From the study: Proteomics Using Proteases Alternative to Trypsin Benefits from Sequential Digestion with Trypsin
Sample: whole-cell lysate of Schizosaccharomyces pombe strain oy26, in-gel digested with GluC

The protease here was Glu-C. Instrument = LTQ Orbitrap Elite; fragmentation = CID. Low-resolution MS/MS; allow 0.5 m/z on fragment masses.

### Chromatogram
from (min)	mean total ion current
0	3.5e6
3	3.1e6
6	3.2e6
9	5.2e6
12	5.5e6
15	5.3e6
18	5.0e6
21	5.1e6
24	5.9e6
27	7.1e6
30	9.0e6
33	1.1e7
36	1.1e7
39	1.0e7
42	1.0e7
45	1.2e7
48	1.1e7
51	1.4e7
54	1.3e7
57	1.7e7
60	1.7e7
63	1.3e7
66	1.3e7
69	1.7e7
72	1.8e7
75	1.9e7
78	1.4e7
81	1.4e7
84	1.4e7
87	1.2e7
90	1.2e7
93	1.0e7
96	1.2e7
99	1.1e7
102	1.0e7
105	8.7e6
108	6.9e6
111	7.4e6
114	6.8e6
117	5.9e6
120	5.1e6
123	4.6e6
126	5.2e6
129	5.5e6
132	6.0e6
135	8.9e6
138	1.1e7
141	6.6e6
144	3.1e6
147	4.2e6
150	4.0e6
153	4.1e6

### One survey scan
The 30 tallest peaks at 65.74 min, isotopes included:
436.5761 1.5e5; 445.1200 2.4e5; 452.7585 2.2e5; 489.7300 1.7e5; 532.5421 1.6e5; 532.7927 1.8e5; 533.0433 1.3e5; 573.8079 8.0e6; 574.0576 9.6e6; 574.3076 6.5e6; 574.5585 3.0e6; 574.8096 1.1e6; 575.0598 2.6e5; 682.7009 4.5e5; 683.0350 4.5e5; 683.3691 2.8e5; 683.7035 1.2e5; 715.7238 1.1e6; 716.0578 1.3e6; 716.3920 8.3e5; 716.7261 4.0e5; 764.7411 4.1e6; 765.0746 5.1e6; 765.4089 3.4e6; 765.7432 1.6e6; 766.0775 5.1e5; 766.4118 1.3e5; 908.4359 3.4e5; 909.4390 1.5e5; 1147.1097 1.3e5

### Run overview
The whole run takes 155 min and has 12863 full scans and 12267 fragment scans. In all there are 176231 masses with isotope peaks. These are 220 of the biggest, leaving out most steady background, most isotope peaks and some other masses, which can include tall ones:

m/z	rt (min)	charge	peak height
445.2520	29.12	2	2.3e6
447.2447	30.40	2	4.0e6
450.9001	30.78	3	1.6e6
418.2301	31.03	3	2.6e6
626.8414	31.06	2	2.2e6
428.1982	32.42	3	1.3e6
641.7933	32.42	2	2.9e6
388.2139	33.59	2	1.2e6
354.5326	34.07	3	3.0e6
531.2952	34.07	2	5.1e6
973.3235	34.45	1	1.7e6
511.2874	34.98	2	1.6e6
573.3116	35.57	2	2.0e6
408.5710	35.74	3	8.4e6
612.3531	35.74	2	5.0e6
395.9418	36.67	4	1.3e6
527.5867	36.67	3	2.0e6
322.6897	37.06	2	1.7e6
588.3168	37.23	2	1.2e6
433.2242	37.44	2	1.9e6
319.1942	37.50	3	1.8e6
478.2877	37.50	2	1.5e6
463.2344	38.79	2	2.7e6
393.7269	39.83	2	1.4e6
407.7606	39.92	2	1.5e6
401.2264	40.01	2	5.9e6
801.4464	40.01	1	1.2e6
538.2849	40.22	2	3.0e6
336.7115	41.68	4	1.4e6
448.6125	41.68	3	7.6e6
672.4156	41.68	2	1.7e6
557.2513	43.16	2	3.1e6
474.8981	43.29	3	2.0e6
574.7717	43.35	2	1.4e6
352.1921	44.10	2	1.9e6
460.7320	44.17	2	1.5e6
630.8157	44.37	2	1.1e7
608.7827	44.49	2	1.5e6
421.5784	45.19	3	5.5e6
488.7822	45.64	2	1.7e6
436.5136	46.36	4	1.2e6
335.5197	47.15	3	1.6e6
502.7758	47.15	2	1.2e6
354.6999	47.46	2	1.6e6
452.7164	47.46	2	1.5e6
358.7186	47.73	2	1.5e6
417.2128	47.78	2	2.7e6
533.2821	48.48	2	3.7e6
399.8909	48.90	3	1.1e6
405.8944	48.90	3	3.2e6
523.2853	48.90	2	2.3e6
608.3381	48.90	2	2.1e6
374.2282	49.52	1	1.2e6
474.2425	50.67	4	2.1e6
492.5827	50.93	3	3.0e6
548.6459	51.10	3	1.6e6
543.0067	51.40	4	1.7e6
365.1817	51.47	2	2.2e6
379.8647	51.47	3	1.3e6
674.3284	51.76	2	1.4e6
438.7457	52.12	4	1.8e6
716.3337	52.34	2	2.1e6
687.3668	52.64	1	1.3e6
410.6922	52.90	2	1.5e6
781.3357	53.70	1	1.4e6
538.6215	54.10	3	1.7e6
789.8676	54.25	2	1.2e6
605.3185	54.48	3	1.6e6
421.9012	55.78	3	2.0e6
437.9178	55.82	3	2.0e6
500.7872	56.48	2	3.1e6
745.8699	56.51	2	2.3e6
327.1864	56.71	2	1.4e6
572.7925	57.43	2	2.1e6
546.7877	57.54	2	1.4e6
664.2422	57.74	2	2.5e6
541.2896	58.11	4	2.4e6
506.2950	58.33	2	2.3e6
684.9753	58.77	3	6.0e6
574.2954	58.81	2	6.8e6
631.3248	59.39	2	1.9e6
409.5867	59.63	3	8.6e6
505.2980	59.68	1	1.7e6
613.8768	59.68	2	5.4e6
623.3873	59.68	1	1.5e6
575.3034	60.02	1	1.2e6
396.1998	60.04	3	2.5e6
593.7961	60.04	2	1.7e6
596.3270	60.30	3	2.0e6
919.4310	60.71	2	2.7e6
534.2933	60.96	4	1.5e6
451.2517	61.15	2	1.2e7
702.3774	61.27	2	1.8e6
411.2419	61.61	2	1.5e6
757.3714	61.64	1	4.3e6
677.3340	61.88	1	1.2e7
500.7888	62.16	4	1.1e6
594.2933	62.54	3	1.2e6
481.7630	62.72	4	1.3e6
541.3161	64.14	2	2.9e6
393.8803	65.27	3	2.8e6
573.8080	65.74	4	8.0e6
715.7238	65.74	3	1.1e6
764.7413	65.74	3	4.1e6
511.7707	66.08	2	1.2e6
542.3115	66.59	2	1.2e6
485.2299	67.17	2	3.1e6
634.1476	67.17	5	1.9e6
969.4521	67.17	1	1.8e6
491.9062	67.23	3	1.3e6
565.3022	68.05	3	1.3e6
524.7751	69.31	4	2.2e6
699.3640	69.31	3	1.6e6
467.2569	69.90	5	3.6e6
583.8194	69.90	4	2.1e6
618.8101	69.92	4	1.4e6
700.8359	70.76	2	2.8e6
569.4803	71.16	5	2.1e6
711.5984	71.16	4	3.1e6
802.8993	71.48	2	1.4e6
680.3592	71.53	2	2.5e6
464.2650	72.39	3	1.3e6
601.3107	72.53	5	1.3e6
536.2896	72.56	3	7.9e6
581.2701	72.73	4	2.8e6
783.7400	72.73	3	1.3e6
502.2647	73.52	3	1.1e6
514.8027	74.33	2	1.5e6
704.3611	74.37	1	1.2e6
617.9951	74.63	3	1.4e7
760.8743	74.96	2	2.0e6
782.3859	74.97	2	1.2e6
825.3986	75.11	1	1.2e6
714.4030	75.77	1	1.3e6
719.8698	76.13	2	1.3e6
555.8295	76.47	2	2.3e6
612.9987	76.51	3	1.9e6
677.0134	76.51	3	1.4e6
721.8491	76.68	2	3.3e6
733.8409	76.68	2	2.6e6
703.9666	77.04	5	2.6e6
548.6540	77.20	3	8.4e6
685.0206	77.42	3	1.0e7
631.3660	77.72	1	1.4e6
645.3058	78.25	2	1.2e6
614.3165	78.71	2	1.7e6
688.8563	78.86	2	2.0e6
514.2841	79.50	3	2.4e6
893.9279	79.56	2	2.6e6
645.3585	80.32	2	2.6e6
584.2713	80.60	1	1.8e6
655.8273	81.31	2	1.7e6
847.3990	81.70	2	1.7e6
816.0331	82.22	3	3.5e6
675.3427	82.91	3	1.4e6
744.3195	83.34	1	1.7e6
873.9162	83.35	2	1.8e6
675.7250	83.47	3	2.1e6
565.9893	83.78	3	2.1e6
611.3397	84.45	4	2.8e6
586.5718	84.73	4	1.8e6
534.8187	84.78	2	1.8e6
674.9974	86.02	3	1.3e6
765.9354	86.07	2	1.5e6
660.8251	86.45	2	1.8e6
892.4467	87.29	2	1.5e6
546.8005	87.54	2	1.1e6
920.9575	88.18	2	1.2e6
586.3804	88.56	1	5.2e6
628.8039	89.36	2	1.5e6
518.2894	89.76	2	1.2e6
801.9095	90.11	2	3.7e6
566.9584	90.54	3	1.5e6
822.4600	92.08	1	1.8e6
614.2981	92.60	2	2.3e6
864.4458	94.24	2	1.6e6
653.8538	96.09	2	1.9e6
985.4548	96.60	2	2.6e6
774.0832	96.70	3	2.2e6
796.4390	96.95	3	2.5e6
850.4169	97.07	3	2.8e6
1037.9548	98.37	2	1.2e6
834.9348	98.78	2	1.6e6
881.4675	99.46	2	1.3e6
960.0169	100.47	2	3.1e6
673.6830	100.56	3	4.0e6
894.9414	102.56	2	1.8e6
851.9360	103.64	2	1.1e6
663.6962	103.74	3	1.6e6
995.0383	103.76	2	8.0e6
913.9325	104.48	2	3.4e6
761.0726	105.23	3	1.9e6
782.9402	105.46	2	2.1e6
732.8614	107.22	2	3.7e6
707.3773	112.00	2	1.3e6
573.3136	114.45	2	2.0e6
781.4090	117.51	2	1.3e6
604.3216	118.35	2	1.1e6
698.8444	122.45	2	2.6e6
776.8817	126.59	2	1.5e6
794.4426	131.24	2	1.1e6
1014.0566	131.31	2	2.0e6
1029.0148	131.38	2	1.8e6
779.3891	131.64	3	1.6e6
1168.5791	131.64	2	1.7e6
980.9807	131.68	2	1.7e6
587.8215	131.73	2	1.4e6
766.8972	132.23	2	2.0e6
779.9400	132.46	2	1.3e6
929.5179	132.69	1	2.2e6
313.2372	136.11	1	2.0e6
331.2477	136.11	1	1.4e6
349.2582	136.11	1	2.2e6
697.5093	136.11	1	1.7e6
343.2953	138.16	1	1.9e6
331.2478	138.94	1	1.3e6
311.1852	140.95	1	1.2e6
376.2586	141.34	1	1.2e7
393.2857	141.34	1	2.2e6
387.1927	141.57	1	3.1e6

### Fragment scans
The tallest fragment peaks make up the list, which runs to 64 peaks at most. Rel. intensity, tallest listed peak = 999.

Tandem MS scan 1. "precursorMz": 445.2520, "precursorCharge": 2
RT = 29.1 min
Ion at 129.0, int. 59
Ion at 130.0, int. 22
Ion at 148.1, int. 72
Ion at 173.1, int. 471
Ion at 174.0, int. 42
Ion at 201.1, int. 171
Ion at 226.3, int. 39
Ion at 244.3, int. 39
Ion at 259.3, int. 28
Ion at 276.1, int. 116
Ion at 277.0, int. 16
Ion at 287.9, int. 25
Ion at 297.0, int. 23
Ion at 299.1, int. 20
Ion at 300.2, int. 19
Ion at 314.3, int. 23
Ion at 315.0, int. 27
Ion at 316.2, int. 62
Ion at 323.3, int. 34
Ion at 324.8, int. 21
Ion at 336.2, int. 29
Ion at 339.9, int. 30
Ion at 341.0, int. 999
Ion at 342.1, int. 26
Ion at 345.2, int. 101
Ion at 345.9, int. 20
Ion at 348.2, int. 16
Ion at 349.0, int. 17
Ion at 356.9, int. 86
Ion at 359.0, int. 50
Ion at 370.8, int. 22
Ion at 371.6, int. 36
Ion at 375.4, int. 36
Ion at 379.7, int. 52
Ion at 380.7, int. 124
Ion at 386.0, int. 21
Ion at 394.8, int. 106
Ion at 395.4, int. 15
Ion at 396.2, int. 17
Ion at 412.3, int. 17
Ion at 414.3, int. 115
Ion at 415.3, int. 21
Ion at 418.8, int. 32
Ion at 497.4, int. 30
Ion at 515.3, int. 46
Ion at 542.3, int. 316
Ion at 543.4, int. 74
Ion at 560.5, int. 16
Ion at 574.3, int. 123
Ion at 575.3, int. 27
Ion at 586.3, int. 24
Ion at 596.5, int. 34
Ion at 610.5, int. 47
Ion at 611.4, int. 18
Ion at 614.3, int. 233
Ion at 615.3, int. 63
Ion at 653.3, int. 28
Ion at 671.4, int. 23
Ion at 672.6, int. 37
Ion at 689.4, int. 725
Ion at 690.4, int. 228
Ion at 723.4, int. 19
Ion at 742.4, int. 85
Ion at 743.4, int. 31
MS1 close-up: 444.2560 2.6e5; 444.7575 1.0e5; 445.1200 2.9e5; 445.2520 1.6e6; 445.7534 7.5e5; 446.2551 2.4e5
Peak labels: 148.1 -> y1 +E | 276.1 -> y2 +K | 574.3 -> y5 +KAV | 689.4 -> y6 +D | 345.2 -> y6++ | 394.8 -> y7++ +V | 201.1 -> b2 +TV | 316.2 -> b3 +D | 515.3 -> b5 +KA | 614.3 -> b6 +V | 742.4 -> b7 +K | 671.4 -> y6-H2O | 173.1 -> a2 | 575.3 -> y5 iso1 | 615.3 -> b6 iso1 | 690.4 -> y6 iso1 | 743.4 -> b7 iso1
Best match: TVDKAVKE (very high, 99%)

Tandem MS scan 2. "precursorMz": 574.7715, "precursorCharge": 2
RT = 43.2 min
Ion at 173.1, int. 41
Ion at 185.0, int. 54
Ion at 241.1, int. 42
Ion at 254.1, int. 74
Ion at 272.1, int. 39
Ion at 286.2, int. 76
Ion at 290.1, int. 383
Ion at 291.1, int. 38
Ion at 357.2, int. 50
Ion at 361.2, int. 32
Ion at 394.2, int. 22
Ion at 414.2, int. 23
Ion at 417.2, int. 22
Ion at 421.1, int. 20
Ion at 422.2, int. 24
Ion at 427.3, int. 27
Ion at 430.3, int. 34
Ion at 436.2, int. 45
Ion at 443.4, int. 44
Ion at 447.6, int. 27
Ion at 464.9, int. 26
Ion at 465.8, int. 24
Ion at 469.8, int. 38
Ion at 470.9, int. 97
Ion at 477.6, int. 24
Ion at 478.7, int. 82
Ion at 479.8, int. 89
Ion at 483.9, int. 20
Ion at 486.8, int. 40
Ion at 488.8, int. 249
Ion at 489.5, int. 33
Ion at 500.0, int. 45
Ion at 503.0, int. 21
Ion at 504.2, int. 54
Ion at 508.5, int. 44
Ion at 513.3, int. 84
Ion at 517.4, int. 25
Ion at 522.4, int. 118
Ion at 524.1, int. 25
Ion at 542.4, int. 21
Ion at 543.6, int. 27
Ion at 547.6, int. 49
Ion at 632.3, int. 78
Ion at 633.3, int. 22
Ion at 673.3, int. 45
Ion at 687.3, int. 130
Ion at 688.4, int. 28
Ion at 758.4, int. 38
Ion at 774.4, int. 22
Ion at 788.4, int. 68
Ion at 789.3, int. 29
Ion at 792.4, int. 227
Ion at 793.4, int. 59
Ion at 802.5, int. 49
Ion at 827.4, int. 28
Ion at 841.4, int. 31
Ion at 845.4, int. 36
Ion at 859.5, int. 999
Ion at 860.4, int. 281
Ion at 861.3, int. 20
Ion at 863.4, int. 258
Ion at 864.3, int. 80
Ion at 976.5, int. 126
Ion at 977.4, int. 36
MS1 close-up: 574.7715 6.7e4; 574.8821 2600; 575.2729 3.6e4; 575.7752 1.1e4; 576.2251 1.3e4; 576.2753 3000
Peak labels: 290.1 -> y3 +PSS | 361.2 -> y4 +A | 632.3 -> y6 +RD | 792.4 -> y7 +C(+57.02) | 863.4 -> y8 +A | 976.5 -> y9 +L | 488.8 -> y9++ | 173.1 -> b2 +TA | 286.2 -> b3 +L | 357.2 -> b4 +A | 673.3 -> b6 +C(+57.02)R | 788.4 -> b7 +D | 859.5 -> b8 +A | 478.7 -> b9++ +P | 522.4 -> b10++ +S | 272.1 -> y3-H2O | 774.4 -> y7-H2O | 845.4 -> y8-H2O | 479.8 -> y9-H2O++ | 841.4 -> b8-H2O | 513.3 -> b10-H2O++ | 633.3 -> y6 iso1 | 789.3 -> b7 iso1 | 793.4 -> y7 iso1 | 860.4 -> b8 iso1 | 864.3 -> y8 iso1 | 977.4 -> y9 iso1
Best match: TALAC(+57.02)RDAPSS (very high, 99%)

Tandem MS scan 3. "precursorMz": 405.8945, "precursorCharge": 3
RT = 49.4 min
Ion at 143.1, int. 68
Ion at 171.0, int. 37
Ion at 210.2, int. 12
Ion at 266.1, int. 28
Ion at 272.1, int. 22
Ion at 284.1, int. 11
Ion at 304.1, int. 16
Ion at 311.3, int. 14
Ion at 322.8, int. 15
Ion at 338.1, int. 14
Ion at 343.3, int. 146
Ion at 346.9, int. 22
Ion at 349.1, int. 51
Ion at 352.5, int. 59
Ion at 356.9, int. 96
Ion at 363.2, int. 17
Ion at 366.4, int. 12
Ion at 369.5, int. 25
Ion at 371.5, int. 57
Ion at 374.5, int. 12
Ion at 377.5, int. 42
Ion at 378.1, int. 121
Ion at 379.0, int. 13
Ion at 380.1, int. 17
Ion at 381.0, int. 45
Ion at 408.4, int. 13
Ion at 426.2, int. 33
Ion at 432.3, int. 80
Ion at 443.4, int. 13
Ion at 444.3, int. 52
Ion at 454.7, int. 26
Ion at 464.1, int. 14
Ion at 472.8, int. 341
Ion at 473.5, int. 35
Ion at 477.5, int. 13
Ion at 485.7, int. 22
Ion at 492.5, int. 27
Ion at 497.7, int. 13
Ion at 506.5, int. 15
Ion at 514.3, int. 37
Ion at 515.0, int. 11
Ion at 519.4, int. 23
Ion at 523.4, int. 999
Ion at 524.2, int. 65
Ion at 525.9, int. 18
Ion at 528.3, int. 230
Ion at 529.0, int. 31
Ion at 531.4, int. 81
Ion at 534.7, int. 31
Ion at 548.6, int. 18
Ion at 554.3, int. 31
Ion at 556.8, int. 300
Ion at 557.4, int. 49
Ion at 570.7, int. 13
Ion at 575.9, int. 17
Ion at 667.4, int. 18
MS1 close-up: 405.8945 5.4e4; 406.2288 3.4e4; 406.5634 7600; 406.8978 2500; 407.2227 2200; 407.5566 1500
Peak labels: 432.3 -> y3 +KRE | 531.4 -> y4 +V | 472.8 -> y8++ | 523.4 -> y9++ +T | 171.0 -> b2 +GL | 272.1 -> b3 +T | 343.3 -> b7++ | 356.9 -> b10+++ +VKR | 426.2 -> b5-H2O | 554.3 -> b6-H2O | 143.1 -> a2 | 378.1 -> y6-H2O++ or y6-NH3++
Best match: GLTGDQIVKRE (very high, 99%)

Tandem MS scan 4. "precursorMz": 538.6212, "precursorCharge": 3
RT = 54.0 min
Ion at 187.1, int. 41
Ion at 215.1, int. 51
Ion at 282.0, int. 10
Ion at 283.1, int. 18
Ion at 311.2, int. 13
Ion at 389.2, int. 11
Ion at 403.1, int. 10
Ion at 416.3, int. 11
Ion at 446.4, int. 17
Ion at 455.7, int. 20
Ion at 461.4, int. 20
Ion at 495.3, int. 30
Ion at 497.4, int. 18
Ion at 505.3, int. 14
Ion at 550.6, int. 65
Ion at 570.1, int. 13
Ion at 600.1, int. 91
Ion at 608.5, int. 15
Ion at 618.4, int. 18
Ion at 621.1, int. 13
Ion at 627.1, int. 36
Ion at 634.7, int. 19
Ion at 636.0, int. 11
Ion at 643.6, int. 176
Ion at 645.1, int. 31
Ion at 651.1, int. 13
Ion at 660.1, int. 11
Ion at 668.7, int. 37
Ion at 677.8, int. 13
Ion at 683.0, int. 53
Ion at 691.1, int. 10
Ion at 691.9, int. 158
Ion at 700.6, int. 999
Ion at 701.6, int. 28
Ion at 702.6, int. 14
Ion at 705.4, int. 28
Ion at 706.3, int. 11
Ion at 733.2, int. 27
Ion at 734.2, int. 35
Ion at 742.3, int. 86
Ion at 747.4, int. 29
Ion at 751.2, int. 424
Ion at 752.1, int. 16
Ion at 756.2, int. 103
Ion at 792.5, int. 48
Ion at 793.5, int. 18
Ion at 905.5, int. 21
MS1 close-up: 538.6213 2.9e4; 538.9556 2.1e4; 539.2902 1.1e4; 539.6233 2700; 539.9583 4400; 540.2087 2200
Peak labels: 705.4 -> y6 | 792.5 -> y7 +S | 905.5 -> y8 +L | 550.6 -> y10++ +GH | 600.1 -> y11++ +V | 643.6 -> y12++ +S | 700.6 -> y13++ +N | 751.2 -> y14++ +T | 215.1 -> b2 +IT | 734.2 -> b14++ | 187.1 -> a2 | 742.3 -> y14-H2O++ or y14-NH3++ | 706.3 -> y6 iso1 | 793.5 -> y7 iso1
Best match: ITNSVGHLSSTKIQE (very high, 99%)

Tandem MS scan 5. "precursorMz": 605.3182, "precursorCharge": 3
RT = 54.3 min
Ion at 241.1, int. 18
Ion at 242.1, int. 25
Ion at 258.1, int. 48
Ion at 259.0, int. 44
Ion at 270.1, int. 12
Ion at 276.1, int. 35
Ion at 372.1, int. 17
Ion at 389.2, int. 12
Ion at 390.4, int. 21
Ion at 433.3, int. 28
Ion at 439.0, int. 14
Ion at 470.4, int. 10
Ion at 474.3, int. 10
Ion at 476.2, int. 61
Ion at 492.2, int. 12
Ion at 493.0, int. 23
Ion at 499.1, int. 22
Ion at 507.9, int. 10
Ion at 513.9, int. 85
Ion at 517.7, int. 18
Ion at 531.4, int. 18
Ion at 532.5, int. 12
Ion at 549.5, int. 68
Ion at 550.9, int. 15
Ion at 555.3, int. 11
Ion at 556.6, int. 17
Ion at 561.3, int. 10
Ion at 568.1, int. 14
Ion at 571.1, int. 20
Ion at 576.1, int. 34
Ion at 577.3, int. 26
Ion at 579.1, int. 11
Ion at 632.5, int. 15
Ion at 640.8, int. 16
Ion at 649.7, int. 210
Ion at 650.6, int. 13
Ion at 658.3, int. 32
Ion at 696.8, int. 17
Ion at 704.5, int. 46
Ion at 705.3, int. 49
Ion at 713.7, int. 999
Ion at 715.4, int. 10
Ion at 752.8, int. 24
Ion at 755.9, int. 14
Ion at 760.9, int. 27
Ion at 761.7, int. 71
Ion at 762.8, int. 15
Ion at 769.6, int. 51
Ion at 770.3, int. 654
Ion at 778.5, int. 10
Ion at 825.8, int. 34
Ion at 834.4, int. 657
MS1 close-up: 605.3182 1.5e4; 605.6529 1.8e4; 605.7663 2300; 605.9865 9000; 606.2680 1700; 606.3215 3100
Peak labels: 276.1 -> y2 +QE | 493.0 -> b8++ | 549.5 -> b9++ +L | 649.7 -> b11++ +AE | 713.7 -> b12++ +Q | 770.3 -> b13++ +L | 513.9 -> b13+++ | 834.4 -> b14++ +Q | 258.1 -> y2-H2O | 242.1 -> a2
Best match: LRKQSQENLAEQLQE (very high, 99%)

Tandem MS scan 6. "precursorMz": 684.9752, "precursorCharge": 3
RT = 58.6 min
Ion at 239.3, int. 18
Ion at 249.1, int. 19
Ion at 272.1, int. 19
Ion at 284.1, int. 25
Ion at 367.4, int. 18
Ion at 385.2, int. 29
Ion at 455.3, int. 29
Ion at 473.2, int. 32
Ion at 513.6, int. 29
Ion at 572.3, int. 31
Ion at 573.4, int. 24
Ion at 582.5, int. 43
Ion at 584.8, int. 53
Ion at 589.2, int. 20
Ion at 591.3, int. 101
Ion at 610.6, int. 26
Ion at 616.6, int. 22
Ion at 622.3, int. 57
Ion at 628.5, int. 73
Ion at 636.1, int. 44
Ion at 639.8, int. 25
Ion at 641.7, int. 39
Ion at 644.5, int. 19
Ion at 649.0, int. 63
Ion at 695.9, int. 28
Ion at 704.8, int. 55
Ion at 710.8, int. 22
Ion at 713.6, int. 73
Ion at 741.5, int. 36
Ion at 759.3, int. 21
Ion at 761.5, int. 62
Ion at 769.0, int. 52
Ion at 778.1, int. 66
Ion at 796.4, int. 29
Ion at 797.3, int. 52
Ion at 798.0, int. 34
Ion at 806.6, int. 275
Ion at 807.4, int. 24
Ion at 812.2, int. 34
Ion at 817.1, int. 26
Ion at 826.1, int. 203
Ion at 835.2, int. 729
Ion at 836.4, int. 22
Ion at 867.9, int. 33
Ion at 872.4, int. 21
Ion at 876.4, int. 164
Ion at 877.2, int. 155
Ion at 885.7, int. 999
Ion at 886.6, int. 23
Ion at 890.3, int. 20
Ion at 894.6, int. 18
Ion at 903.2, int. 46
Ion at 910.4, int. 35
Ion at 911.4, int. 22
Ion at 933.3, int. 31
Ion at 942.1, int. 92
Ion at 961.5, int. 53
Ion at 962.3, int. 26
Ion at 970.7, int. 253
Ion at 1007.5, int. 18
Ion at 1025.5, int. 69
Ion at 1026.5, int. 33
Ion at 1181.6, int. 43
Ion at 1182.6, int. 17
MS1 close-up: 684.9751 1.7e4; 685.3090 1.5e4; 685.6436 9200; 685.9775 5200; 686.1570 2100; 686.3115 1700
Peak labels: 473.2 -> y4 | 796.4 -> y7 +SHV | 910.4 -> y8 +N | 1025.5 -> y9 +D | 1181.6 -> y11 +GV | 591.3 -> y11++ | 649.0 -> y12++ +D | 713.6 -> y13++ +E | 778.1 -> y14++ +E | 806.6 -> y15++ +G | 835.2 -> y16++ +G | 885.7 -> y17++ +T | 942.1 -> y18++ +I | 970.7 -> y19++ +G | 385.2 -> b4 | 628.5 -> b7 +GGE | 872.4 -> b9 +ED | 741.5 -> b15++ | 903.2 -> b18++ +VSH | 455.3 -> y4-H2O | 876.4 -> y17-H2O++ | 911.4 -> y8 iso1 | 1026.5 -> y9 iso1 | 1182.6 -> y11 iso1
Best match: IGITGGEEDGVDNSHVSHTE (very high, 99%)

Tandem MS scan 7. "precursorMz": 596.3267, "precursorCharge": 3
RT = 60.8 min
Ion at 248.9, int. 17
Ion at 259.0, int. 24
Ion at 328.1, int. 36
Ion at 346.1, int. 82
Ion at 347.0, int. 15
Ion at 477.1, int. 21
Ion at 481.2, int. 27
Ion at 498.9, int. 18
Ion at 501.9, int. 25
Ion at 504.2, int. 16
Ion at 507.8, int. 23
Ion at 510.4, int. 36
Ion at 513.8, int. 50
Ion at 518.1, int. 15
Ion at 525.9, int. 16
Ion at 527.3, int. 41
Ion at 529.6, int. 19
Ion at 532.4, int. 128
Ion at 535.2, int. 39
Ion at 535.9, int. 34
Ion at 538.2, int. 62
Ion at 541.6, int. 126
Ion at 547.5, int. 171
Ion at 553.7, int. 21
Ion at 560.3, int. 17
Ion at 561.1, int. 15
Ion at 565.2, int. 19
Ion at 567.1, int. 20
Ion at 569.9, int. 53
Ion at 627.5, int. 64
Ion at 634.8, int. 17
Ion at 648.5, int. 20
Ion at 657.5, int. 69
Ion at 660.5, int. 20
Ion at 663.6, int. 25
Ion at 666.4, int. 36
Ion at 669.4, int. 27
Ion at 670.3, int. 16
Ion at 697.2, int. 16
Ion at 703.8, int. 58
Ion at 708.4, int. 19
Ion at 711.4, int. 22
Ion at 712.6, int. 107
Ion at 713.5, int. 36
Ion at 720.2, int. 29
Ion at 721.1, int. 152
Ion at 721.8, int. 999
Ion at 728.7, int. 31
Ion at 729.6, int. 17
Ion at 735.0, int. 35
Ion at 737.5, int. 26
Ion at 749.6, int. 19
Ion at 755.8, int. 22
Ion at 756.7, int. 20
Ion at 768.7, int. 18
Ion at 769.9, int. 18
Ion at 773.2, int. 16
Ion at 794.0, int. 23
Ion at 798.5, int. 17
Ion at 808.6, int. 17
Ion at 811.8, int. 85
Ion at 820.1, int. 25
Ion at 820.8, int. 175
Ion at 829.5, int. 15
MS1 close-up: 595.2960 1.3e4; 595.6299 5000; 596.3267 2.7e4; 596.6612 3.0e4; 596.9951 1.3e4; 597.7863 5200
Peak labels: 346.1 -> y3 +PTE | 510.4 -> y9++ | 737.5 -> y13++ | 794.0 -> y14++ +L | 669.4 -> b6 | 657.5 -> b12++ | 721.8 -> b13++ +Q | 328.1 -> y3-H2O | 712.6 -> b13-H2O++ | 547.5 -> b15+++ or y15-H2O+++ | 811.8 -> b15-H2O++ or b15-NH3++ | 820.8 -> b15++ or y15-H2O++
Best match: (+42.01)-SALNKIVKRSSSQPTE (very high, 99%)

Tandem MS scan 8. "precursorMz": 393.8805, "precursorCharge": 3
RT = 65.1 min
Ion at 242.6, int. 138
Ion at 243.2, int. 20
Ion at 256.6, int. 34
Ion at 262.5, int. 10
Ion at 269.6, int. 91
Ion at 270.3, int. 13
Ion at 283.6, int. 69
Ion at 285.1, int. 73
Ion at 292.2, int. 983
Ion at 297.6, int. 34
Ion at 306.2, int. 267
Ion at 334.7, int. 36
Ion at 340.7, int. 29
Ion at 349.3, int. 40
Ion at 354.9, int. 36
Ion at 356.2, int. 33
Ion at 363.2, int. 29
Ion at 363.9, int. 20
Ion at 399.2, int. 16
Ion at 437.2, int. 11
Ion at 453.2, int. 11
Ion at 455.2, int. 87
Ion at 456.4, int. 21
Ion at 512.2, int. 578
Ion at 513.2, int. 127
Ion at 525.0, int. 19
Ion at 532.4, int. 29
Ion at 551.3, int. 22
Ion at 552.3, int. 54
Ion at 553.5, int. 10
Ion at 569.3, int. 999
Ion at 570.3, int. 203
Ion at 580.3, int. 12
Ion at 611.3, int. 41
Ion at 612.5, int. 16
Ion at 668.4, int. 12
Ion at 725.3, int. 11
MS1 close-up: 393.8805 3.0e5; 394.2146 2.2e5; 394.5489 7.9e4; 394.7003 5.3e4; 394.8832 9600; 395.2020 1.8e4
Peak labels: 455.2 -> y4 | 569.3 -> y5 +N | 668.4 -> y6 +V | 334.7 -> y6++ | 512.2 -> b4 | 256.6 -> b4++ | 611.3 -> b5 +V | 306.2 -> b5++ | 725.3 -> b6 +N | 363.2 -> b6++ | 551.3 -> y5-H2O | 552.3 -> y5-NH3 | 456.4 -> y4 iso1 | 513.2 -> b4 iso1 | 570.3 -> y5 iso1 | 612.5 -> b5 iso1
Best match: FHNIVNVHSL (very high, 99%)

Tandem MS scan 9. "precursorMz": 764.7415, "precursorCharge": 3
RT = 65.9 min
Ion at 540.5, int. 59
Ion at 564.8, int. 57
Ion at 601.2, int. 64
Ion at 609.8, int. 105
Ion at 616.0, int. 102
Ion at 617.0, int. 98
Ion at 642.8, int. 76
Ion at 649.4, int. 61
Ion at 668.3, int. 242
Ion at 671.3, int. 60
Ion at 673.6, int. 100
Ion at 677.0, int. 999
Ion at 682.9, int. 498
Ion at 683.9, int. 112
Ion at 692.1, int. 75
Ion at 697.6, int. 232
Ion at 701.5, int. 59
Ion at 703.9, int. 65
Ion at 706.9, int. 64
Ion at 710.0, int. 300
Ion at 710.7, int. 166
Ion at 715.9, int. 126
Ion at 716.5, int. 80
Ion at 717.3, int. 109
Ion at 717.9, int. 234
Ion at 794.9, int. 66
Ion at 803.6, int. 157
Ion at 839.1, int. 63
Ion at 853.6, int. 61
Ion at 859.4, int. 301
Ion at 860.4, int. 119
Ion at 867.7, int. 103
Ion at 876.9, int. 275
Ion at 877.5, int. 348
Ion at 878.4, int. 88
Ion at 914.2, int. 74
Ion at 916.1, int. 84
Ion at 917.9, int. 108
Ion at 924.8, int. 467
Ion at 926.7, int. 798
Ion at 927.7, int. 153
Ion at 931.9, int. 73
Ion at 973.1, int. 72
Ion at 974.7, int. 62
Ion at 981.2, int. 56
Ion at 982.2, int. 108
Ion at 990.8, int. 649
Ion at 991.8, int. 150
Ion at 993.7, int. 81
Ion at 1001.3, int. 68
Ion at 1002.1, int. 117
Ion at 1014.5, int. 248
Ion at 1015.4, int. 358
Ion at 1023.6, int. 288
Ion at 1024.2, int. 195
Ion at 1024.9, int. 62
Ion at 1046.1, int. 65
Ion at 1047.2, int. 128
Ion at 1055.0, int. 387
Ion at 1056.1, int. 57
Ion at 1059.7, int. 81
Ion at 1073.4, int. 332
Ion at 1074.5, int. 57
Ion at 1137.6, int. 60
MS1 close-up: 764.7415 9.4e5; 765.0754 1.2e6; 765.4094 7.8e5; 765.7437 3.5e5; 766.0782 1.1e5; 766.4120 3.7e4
Peak labels: 859.4 -> y8 | 803.6 -> y14++ | 876.9 -> y15++ +F | 926.7 -> y16++ +V | 990.8 -> y17++ +K | 1055.0 -> y18++ +Q | 540.5 -> b5 | 717.3 -> b12++ | 839.1 -> b14++ +SR | 867.7 -> b15++ +G | 924.8 -> b16++ +N | 973.1 -> b17++ +P | 1023.6 -> b18++ +T | 682.9 -> b18+++ | 1073.4 -> b19++ +V | 1014.5 -> b18-H2O++ or a9 | 860.4 -> y8 iso1
Best match: AIQKVFARQIYDSRGNPTVE (very high, 99%)

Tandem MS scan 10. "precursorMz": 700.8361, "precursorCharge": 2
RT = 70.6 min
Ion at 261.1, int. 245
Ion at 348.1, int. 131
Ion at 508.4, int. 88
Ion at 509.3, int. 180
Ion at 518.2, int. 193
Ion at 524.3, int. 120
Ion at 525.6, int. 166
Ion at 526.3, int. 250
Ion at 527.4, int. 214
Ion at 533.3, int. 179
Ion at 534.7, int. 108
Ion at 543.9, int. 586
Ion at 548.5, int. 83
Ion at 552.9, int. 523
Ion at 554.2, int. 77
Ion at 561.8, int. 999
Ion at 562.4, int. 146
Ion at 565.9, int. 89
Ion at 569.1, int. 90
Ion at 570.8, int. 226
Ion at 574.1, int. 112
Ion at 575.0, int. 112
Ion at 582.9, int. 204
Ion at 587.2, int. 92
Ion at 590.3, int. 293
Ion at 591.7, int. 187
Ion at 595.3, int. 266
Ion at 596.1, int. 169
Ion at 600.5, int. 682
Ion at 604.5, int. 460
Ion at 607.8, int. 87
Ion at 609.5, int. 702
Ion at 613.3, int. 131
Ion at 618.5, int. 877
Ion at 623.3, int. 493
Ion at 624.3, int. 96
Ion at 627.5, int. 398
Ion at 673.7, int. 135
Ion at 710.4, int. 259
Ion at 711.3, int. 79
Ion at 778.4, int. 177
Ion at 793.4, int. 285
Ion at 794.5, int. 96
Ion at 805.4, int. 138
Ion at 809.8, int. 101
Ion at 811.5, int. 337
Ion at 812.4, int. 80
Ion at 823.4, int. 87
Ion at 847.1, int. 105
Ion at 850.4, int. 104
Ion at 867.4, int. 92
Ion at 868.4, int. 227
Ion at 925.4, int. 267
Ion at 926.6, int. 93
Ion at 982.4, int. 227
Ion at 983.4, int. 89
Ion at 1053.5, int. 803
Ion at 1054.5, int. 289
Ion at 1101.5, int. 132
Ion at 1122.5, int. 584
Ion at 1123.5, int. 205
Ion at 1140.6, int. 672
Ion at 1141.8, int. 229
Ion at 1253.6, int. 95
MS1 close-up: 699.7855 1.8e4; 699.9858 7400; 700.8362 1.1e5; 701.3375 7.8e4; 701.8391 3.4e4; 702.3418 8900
Peak labels: 261.1 -> y2 +LE | 348.1 -> y3 +S | 533.3 -> y6 +GGA | 590.3 -> y7 +G | 778.4 -> y9 +ST | 1101.5 -> y12 +SHV | 607.8 -> y13++ +L | 524.3 -> b5 | 623.3 -> b6 +V | 710.4 -> b7 +S | 811.5 -> b8 +T | 868.4 -> b9 +G | 925.4 -> b10 +G | 982.4 -> b11 +G | 1053.5 -> b12 +A | 1140.6 -> b13 +S | 1253.6 -> b14 +L | 627.5 -> b14++ | 793.4 -> b8-H2O | 850.4 -> b9-H2O | 1122.5 -> b13-H2O | 595.3 -> a6 | 624.3 -> b6 iso1 | 711.3 -> b7 iso1 | 794.5 -> b8-H2O iso1 | 812.4 -> b8 iso1 | 983.4 -> b11 iso1 | 1054.5 -> b12 iso1 | 1123.5 -> b13-H2O iso1
Best match: DALSHVSTGGGASLE (very high, 99%)

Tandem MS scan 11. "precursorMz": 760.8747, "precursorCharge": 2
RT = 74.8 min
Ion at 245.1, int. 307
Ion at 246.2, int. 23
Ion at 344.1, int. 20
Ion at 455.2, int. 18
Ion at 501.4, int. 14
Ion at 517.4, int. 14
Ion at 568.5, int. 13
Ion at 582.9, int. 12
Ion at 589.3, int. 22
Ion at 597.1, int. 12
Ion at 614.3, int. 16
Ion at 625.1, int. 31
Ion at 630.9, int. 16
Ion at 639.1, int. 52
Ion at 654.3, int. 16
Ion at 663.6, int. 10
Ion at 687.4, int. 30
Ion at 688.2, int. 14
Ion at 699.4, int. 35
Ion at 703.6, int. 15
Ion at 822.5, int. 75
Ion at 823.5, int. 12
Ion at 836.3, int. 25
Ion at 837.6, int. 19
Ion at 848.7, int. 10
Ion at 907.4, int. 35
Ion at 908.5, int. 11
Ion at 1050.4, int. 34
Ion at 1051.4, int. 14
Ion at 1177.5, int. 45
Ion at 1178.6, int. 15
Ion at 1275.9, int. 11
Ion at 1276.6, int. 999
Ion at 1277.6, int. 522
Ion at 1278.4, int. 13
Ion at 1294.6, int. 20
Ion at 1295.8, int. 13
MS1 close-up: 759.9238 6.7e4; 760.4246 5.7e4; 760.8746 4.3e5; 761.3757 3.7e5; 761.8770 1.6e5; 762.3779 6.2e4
Peak labels: 245.1 -> y2 +PE | 344.1 -> y3 +V | 699.4 -> y6 +PEE | 836.3 -> y7 +H | 907.4 -> y8 +A | 1294.6 -> y11 +NC(+57.02)I | 614.3 -> b5 | 822.5 -> b7 +AH | 1177.5 -> b10 +PEE | 589.3 -> b10++ | 1276.6 -> b11 +V | 687.4 -> b12++ +P | 823.5 -> b7 iso1 | 908.5 -> y8 iso1 | 1178.6 -> b10 iso1 | 1277.6 -> b11 iso1
Best match: LINC(+57.02)IAHPEEVPE (very high, 99%)

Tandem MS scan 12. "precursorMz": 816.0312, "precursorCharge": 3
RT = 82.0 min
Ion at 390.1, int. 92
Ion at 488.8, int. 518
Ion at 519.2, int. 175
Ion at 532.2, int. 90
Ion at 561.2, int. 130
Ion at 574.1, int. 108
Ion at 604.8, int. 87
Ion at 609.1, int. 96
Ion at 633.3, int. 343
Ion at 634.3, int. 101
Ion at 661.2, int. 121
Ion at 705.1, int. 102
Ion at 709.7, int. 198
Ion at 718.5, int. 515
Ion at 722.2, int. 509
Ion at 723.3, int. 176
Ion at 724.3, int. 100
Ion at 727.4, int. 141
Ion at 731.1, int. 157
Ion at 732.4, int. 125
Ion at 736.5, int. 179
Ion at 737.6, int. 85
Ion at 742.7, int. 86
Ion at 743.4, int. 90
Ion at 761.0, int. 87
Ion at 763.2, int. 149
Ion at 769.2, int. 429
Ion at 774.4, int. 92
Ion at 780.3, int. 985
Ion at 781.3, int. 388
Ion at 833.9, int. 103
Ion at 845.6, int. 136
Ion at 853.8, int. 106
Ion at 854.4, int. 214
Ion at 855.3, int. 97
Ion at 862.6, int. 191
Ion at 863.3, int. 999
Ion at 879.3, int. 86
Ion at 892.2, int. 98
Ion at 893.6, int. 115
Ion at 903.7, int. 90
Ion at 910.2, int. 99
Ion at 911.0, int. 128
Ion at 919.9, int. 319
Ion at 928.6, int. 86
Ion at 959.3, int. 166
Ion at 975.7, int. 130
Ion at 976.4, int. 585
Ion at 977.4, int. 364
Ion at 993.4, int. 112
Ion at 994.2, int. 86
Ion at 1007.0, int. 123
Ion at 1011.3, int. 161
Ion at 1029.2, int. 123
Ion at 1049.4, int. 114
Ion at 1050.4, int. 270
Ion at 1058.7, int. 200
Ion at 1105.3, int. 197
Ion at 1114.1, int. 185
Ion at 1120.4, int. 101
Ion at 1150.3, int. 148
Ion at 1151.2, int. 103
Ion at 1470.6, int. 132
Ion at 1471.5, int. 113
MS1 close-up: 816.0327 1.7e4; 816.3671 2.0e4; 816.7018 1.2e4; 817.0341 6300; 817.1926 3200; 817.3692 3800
Peak labels: 390.1 -> y3 +KNE | 519.2 -> y4 +E | 633.3 -> y5 +N | 780.3 -> y6 +F | 879.3 -> y7 +V | 976.4 -> y8 +P | 488.8 -> y8++ | 1120.4 -> y10 +GS | 661.2 -> y12++ +NS | 718.5 -> y14++ +GG | 769.2 -> y15++ +T | 863.3 -> y17++ +ST | 919.9 -> y18++ +L | 1058.7 -> y20++ +YD | 609.1 -> b5 | 722.2 -> b6 +L | 1011.3 -> b9 +STT | 1470.6 -> b15 | 833.9 -> b17++ +PV | 1029.2 -> b20++ +FNE | 1150.3 -> b22++ +KN | 763.2 -> y6-NH3 | 892.2 -> b8-H2O | 993.4 -> b9-H2O | 1050.4 -> b10-H2O | 634.3 -> y5 iso1 | 723.3 -> b6 iso1 | 781.3 -> y6 iso1 | 977.4 -> y8 iso1 | 994.2 -> b9-H2O iso1 | 1471.5 -> b15 iso1
Best match: AMQYDLSTTGGNSGSPVFNEKNE (very high, 99%)

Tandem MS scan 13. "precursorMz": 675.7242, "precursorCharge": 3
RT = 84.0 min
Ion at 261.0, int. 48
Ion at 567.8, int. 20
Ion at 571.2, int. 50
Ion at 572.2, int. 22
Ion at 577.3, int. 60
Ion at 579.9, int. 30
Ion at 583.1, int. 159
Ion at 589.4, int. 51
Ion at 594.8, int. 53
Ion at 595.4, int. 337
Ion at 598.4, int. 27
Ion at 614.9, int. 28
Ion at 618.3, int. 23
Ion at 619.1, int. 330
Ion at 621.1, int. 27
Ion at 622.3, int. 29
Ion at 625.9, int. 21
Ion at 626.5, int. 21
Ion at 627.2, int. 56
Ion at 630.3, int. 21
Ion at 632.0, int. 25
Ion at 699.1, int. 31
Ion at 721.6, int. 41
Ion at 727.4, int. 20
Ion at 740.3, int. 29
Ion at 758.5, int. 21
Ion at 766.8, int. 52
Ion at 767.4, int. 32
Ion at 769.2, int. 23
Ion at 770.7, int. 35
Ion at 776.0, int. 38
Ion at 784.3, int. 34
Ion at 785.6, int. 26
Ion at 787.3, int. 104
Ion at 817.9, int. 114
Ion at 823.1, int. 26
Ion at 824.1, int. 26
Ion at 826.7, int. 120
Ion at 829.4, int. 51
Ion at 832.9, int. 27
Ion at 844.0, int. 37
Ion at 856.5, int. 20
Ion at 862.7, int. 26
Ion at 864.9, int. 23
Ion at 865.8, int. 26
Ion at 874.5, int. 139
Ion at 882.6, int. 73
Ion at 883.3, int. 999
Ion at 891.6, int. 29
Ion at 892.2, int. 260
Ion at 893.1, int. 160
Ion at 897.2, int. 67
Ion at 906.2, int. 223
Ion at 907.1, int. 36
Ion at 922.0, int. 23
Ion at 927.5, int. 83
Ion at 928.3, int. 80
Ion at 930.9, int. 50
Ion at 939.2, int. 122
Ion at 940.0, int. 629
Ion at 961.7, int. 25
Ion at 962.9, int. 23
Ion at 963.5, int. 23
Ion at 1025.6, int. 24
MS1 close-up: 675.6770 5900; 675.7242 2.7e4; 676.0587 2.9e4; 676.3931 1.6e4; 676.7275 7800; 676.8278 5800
Peak labels: 261.0 -> y2 +IE | 758.5 -> y7 | 770.7 -> y14++ | 862.7 -> y16++ +AI | 906.2 -> y17++ +S | 1025.6 -> b10 | 699.1 -> b13++ +NKE | 776.0 -> b15++ +GP | 826.7 -> b16++ +T | 883.3 -> b17++ +L | 940.0 -> b18++ +I | 583.1 -> b17-H2O+++ | 874.5 -> b17-NH3++ or b17-H2O++
Best match: LTSAIKVALQNKEGPTLIE (very high, 99%)

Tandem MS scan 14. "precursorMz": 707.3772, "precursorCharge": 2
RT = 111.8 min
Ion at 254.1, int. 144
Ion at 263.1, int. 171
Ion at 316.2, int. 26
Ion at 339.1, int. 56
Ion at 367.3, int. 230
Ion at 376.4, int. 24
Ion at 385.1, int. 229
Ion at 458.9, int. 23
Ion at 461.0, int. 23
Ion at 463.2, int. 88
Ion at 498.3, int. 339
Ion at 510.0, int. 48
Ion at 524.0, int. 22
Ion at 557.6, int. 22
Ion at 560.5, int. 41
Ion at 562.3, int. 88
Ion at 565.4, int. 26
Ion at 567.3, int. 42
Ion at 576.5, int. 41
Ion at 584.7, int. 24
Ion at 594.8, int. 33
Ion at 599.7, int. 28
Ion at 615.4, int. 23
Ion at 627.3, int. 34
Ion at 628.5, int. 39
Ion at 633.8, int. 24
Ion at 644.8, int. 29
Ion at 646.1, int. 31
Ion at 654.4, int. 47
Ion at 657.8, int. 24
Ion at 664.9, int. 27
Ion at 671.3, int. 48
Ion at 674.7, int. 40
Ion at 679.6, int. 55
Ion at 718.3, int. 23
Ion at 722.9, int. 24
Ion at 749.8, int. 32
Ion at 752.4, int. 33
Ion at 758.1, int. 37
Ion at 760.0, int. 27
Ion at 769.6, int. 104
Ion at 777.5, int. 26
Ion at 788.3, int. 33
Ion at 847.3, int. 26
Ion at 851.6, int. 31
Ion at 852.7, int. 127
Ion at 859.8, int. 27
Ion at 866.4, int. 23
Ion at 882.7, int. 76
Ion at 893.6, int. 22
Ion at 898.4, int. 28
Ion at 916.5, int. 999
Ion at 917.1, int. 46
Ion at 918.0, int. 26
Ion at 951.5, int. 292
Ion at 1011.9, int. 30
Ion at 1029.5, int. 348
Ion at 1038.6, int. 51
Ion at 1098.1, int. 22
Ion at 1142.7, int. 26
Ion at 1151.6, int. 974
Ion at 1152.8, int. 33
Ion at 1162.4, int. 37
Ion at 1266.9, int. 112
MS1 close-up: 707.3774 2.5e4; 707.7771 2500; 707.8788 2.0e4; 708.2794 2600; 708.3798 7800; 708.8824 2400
Peak labels: 263.1 -> y2 +DE | 463.2 -> y4 +SL | 562.3 -> y5 +V | 916.5 -> y8 +PKE | 1029.5 -> y9 +I | 1142.7 -> y10 +I | 615.4 -> y11++ +S | 385.1 -> b4 | 498.3 -> b5 +I | 951.5 -> b9 | 1038.6 -> b10 +S | 1151.6 -> b11 +L | 898.4 -> y8-H2O | 254.1 -> b3-H2O | 367.3 -> b4-H2O | 1152.8 -> b11 iso1
Best match: (+42.01)-AASIIPKEVSLDE (very high, 99%)

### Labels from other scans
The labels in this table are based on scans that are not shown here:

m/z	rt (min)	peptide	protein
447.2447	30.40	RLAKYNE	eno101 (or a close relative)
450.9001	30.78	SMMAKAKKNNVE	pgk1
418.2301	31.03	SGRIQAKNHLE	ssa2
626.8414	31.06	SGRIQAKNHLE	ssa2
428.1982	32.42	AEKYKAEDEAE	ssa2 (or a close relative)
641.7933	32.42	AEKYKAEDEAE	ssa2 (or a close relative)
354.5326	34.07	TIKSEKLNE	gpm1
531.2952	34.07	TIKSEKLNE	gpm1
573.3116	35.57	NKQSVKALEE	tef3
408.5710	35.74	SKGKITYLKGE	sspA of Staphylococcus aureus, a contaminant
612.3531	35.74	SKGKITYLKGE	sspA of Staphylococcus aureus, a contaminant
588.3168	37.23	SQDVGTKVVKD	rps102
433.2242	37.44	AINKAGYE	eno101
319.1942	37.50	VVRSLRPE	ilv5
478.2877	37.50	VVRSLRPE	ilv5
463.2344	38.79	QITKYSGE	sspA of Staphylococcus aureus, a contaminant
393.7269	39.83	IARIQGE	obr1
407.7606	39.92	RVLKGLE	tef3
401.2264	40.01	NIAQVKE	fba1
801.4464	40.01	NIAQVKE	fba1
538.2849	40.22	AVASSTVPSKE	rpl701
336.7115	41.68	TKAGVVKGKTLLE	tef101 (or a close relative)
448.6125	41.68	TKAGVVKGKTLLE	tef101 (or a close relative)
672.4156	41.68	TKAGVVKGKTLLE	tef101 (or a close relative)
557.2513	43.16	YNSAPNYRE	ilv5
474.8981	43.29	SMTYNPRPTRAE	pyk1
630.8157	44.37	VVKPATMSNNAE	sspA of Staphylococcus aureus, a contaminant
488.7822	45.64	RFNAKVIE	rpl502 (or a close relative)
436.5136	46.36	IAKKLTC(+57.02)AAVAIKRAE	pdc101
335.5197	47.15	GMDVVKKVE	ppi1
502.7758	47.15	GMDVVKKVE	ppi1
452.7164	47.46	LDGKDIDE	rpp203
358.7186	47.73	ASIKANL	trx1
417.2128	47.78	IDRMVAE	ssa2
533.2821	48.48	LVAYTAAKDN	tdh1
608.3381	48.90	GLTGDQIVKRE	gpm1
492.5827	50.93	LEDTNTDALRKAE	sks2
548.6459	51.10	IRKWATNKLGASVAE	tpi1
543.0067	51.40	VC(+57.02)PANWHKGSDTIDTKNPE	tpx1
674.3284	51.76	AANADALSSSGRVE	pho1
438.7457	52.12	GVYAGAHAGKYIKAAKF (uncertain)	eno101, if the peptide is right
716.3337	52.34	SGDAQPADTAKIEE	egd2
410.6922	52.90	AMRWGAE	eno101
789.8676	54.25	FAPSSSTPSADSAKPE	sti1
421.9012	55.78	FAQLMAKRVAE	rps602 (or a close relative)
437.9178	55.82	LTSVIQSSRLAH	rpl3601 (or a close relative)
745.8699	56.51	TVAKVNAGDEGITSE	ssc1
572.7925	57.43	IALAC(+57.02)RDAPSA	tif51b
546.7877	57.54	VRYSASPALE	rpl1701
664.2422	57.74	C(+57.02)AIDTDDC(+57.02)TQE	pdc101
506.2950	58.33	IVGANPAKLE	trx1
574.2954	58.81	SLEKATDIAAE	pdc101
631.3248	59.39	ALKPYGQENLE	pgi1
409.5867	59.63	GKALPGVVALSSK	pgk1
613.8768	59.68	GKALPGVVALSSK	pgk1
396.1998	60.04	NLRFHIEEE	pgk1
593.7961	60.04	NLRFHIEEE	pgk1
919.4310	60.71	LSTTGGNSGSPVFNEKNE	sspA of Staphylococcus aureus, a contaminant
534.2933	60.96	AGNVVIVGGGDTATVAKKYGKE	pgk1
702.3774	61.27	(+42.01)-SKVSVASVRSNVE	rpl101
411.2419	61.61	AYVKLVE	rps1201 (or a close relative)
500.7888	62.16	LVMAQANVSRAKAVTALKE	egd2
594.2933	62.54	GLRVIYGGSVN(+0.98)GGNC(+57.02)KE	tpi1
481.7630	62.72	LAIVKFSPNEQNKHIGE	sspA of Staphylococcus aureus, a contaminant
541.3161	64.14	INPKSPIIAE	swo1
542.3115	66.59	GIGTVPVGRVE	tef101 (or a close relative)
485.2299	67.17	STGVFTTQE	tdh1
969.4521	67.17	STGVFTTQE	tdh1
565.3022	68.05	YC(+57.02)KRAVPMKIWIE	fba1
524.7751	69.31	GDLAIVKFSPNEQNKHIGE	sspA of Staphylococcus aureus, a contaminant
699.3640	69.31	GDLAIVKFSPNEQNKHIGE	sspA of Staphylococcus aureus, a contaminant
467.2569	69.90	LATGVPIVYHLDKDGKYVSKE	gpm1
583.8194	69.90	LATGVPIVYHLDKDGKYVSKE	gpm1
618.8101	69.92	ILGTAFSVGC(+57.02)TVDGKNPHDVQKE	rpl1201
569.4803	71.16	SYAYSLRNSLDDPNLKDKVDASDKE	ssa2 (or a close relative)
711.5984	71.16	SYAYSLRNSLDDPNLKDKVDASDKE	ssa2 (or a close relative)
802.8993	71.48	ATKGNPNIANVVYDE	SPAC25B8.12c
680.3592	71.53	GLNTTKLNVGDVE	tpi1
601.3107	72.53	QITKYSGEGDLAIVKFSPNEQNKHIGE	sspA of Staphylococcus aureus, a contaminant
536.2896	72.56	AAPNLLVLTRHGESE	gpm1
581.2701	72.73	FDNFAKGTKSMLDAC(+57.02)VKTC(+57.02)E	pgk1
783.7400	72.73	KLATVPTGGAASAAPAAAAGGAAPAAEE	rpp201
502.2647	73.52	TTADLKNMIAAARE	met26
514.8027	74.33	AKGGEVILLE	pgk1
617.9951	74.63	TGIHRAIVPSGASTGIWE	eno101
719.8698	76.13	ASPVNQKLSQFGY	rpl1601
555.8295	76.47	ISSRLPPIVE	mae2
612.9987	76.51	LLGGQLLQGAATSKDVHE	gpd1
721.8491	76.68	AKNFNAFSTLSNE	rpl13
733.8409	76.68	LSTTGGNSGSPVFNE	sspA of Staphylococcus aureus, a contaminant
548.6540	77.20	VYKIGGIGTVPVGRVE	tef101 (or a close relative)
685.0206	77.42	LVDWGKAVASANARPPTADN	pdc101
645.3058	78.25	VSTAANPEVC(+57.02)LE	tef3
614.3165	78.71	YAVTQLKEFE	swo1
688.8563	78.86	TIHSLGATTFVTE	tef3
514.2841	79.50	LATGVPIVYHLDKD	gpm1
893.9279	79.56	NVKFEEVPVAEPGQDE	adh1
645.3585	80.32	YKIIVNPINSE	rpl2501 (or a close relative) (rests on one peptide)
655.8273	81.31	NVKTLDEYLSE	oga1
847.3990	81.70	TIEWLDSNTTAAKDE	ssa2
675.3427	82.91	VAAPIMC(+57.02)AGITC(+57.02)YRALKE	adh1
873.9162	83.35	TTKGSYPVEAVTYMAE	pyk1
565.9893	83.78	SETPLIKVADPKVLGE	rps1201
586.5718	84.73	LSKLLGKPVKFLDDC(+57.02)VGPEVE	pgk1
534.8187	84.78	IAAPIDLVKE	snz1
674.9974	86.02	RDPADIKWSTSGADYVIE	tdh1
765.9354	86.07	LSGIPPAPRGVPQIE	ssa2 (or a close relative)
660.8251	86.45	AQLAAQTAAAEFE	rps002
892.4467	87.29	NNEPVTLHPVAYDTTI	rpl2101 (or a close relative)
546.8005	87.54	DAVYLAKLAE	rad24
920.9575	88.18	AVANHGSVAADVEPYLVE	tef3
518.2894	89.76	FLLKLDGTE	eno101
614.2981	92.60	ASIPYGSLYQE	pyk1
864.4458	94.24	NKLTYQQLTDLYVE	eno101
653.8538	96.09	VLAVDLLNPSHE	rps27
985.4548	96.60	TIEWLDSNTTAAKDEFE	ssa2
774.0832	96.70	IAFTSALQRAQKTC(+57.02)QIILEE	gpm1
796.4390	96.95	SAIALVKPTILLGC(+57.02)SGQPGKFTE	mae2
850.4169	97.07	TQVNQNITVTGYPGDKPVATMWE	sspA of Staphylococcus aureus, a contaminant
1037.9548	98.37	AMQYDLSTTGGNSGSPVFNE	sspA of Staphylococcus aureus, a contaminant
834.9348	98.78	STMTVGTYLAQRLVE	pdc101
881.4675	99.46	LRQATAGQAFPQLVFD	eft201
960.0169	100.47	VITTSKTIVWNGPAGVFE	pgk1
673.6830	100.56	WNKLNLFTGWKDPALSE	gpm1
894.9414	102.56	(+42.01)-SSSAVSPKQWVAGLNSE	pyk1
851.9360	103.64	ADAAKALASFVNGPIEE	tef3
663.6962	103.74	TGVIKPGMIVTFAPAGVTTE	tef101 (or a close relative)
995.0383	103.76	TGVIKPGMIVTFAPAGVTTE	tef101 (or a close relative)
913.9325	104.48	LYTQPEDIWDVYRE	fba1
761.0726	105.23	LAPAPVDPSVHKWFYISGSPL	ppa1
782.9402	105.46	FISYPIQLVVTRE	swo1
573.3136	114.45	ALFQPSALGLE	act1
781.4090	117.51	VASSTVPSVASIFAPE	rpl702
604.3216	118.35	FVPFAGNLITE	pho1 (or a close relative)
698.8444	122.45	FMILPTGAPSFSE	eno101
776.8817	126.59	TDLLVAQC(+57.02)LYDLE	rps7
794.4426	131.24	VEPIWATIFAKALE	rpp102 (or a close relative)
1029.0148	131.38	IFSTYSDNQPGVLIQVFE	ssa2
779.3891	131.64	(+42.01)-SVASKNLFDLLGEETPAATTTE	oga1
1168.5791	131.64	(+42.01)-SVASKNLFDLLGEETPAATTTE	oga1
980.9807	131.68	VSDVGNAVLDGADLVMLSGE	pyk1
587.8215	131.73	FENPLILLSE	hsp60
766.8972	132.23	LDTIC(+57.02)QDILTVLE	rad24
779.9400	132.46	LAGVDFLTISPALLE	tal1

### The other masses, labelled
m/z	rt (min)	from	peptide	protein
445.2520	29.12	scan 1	TVDKAVKE	ssa2
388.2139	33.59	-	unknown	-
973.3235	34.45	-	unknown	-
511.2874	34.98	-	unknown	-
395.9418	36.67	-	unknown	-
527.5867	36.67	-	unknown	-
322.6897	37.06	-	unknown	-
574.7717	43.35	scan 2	TALAC(+57.02)RDAPSS	tif51a
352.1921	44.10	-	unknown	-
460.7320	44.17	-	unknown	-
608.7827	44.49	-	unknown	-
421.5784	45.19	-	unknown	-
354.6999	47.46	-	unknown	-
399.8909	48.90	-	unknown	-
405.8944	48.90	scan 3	GLTGDQIVKRE	gpm1
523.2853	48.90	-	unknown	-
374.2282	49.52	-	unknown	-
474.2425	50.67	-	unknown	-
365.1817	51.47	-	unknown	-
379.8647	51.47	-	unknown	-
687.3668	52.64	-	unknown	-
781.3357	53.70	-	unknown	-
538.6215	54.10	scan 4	ITNSVGHLSSTKIQE	sks2
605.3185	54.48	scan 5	LRKQSQENLAEQLQE	rpl35
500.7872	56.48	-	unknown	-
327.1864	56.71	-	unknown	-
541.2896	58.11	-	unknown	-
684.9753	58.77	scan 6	IGITGGEEDGVDNSHVSHTE	fba1
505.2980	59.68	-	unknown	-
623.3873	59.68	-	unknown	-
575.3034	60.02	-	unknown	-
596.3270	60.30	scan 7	(+42.01)-SALNKIVKRSSSQPTE	rps7
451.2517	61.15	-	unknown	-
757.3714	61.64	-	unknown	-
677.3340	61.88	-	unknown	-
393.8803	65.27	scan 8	FHNIVNVHSL	tpi1
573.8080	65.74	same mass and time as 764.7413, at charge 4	AIQKVFARQIYDSRGNPTVE	eno101
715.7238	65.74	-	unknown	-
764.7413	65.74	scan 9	AIQKVFARQIYDSRGNPTVE	eno101
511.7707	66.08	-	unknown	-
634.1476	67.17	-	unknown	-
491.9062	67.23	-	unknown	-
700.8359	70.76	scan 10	DALSHVSTGGGASLE	pgk1
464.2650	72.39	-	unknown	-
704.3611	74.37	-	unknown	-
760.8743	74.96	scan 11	LINC(+57.02)IAHPEEVPE	tef3
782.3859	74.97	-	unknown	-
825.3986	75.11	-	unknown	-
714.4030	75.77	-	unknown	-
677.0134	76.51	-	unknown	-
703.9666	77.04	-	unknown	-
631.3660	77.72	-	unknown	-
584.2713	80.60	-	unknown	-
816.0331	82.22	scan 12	AMQYDLSTTGGNSGSPVFNEKNE	sspA of Staphylococcus aureus, a contaminant
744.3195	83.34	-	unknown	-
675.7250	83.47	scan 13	LTSAIKVALQNKEGPTLIE	pdc101
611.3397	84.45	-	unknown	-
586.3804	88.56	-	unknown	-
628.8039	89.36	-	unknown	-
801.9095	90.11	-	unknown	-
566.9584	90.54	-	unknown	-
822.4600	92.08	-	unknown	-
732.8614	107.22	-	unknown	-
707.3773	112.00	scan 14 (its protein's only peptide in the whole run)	(+42.01)-AASIIPKEVSLDE	rps502 (rests on one peptide)
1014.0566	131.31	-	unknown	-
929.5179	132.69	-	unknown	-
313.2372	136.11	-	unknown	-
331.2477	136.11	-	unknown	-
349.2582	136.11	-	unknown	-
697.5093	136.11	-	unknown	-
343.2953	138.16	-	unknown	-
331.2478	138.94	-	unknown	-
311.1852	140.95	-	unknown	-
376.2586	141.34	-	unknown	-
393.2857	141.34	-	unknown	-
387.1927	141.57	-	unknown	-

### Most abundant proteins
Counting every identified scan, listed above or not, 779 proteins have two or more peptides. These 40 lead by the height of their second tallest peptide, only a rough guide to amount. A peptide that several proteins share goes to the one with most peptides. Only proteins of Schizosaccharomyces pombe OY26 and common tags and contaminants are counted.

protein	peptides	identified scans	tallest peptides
Glutamyl endopeptidase (sspA, P0C1U8, Staphylococcus aureus), a common contaminant	29	104	1.1e7 8.4e6 3.5e6
Elongation factor 1-alpha-A (tef101, P0CT53) (or a close relative)	36	82	8.4e6 8.0e6 7.6e6
Probable pyruvate decarboxylase Pdc101 (pdc101, Q92345)	40	76	1.0e7 6.8e6 2.5e6
Fructose-bisphosphate aldolase (fba1, P36580)	29	72	6.0e6 5.9e6 3.4e6
Phosphoglycerate mutase (gpm1, P36623)	33	86	7.9e6 5.1e6 4.0e6
Enolase 1-1 (eno101, P40370)	36	84	1.4e7 4.1e6 4.0e6
Phosphoglycerate kinase (pgk1, O60101)	33	77	8.6e6 3.1e6 2.8e6
Glyceraldehyde-3-phosphate dehydrogenase 1 (tdh1, P78958)	40	56	3.7e6 3.1e6 1.3e6
Probable heat shock protein ssa2 (ssa2, O59855)	40	95	3.1e6 2.9e6 2.7e6
Triosephosphate isomerase (tpi1, P07669)	19	40	2.8e6 2.5e6 1.6e6
Iron-sulfur cluster biogenesis chaperone, mitochondrial (ssc1, P22774)	31	50	2.7e6 2.3e6 7.9e5
NAD-dependent malic enzyme (mae2, P40375)	15	33	2.5e6 2.3e6 3.9e5
Heat shock protein 90 homolog (swo1, P41887)	46	68	2.9e6 2.1e6 1.7e6
Elongation factor 3 (tef3, O94489)	51	83	2.0e6 2.0e6 2.0e6
Pyruvate kinase (pyk1, Q10208)	27	39	2.3e6 2.0e6 1.8e6
Probable ketol-acid reductoisomerase, mitochondrial (ilv5, P78827)	12	24	3.1e6 1.8e6 1.1e6
Ribosome-associated molecular chaperone sks2 (sks2, Q10284)	28	48	3.0e6 1.7e6 8.1e5
Ribosome-associated protein oga1 (oga1, O42914)	23	40	1.7e6 1.7e6 8.1e5
Small ribosomal subunit protein eS12A (rps1201, O14062)	10	17	2.1e6 1.5e6 8.0e5
Thioredoxin-1 (trx1, O14463)	8	13	2.3e6 1.5e6 2.8e5
Small ribosomal subunit protein eS7 (rps7, Q10101)	7	11	2.0e6 1.5e6 3.6e5
Alcohol dehydrogenase (adh1, P00332)	16	26	2.6e6 1.4e6 1.1e6
Actin (act1, P10989)	30	38	2.0e6 1.1e6 8.1e5
Checkpoint signal transducer rad24 (rad24, P42656)	22	27	2.0e6 1.1e6 8.3e5
Nascent polypeptide-associated complex subunit alpha (egd2, P87147)	14	26	2.1e6 1.1e6 1.0e6
Acid phosphatase (pho1, P08091)	9	14	1.4e6 1.1e6 6.8e5
Glycerol-3-phosphate dehydrogenase [NAD(+)] 1 (gpd1, P21696)	12	22	1.9e6 1.0e6 6.3e5
Large ribosomal subunit protein P2A (rpp201, P08094)	11	14	1.3e6 1.0e6 6.3e5
Uncharacterized hydrolase C25B8.12c (SPAC25B8.12c, Q9UTA6)	18	24	1.4e6 9.9e5 3.3e5
Small ribosomal subunit protein eS1B (rps102, O94438)	10	14	1.2e6 9.9e5 9.2e5
Large ribosomal subunit protein P1B (rpp102, P17477)	8	10	1.1e6 9.8e5 1.0e5
Polyadenylate-binding protein, cytoplasmic and nuclear (pab1, P31209)	33	39	1.0e6 9.4e5 7.3e5
Elongation factor 2 (eft201, O14460)	30	35	1.3e6 9.2e5 6.6e5
Eukaryotic translation initiation factor 5A-2 (tif51b, Q9UST4)	3	4	2.1e6 9.0e5 3.7e4
Probable serine hydroxymethyltransferase, cytosolic (SPAC24C9.12c, O13972)	16	19	1.1e6 8.9e5 3.2e5
Large ribosomal subunit protein eL6 (rpl6, P79071)	7	21	8.9e5 8.7e5 4.1e5
Probable delta-1-pyrroline-5-carboxylate dehydrogenase (SPBC24C6.04, O74766)	13	22	8.7e5 8.3e5 5.3e5
Large ribosomal subunit protein eL36A (rpl3601, Q92365) (or a close relative)	5	8	2.0e6 8.3e5 4.7e5
Cell wall protein ecm33 (ecm33, O13960)	3	5	1.1e6 7.9e5 3.6e4
6-phosphogluconate dehydrogenase, decarboxylating (SPBC660.16, P78812)	16	27	8.2e5 7.8e5 5.7e5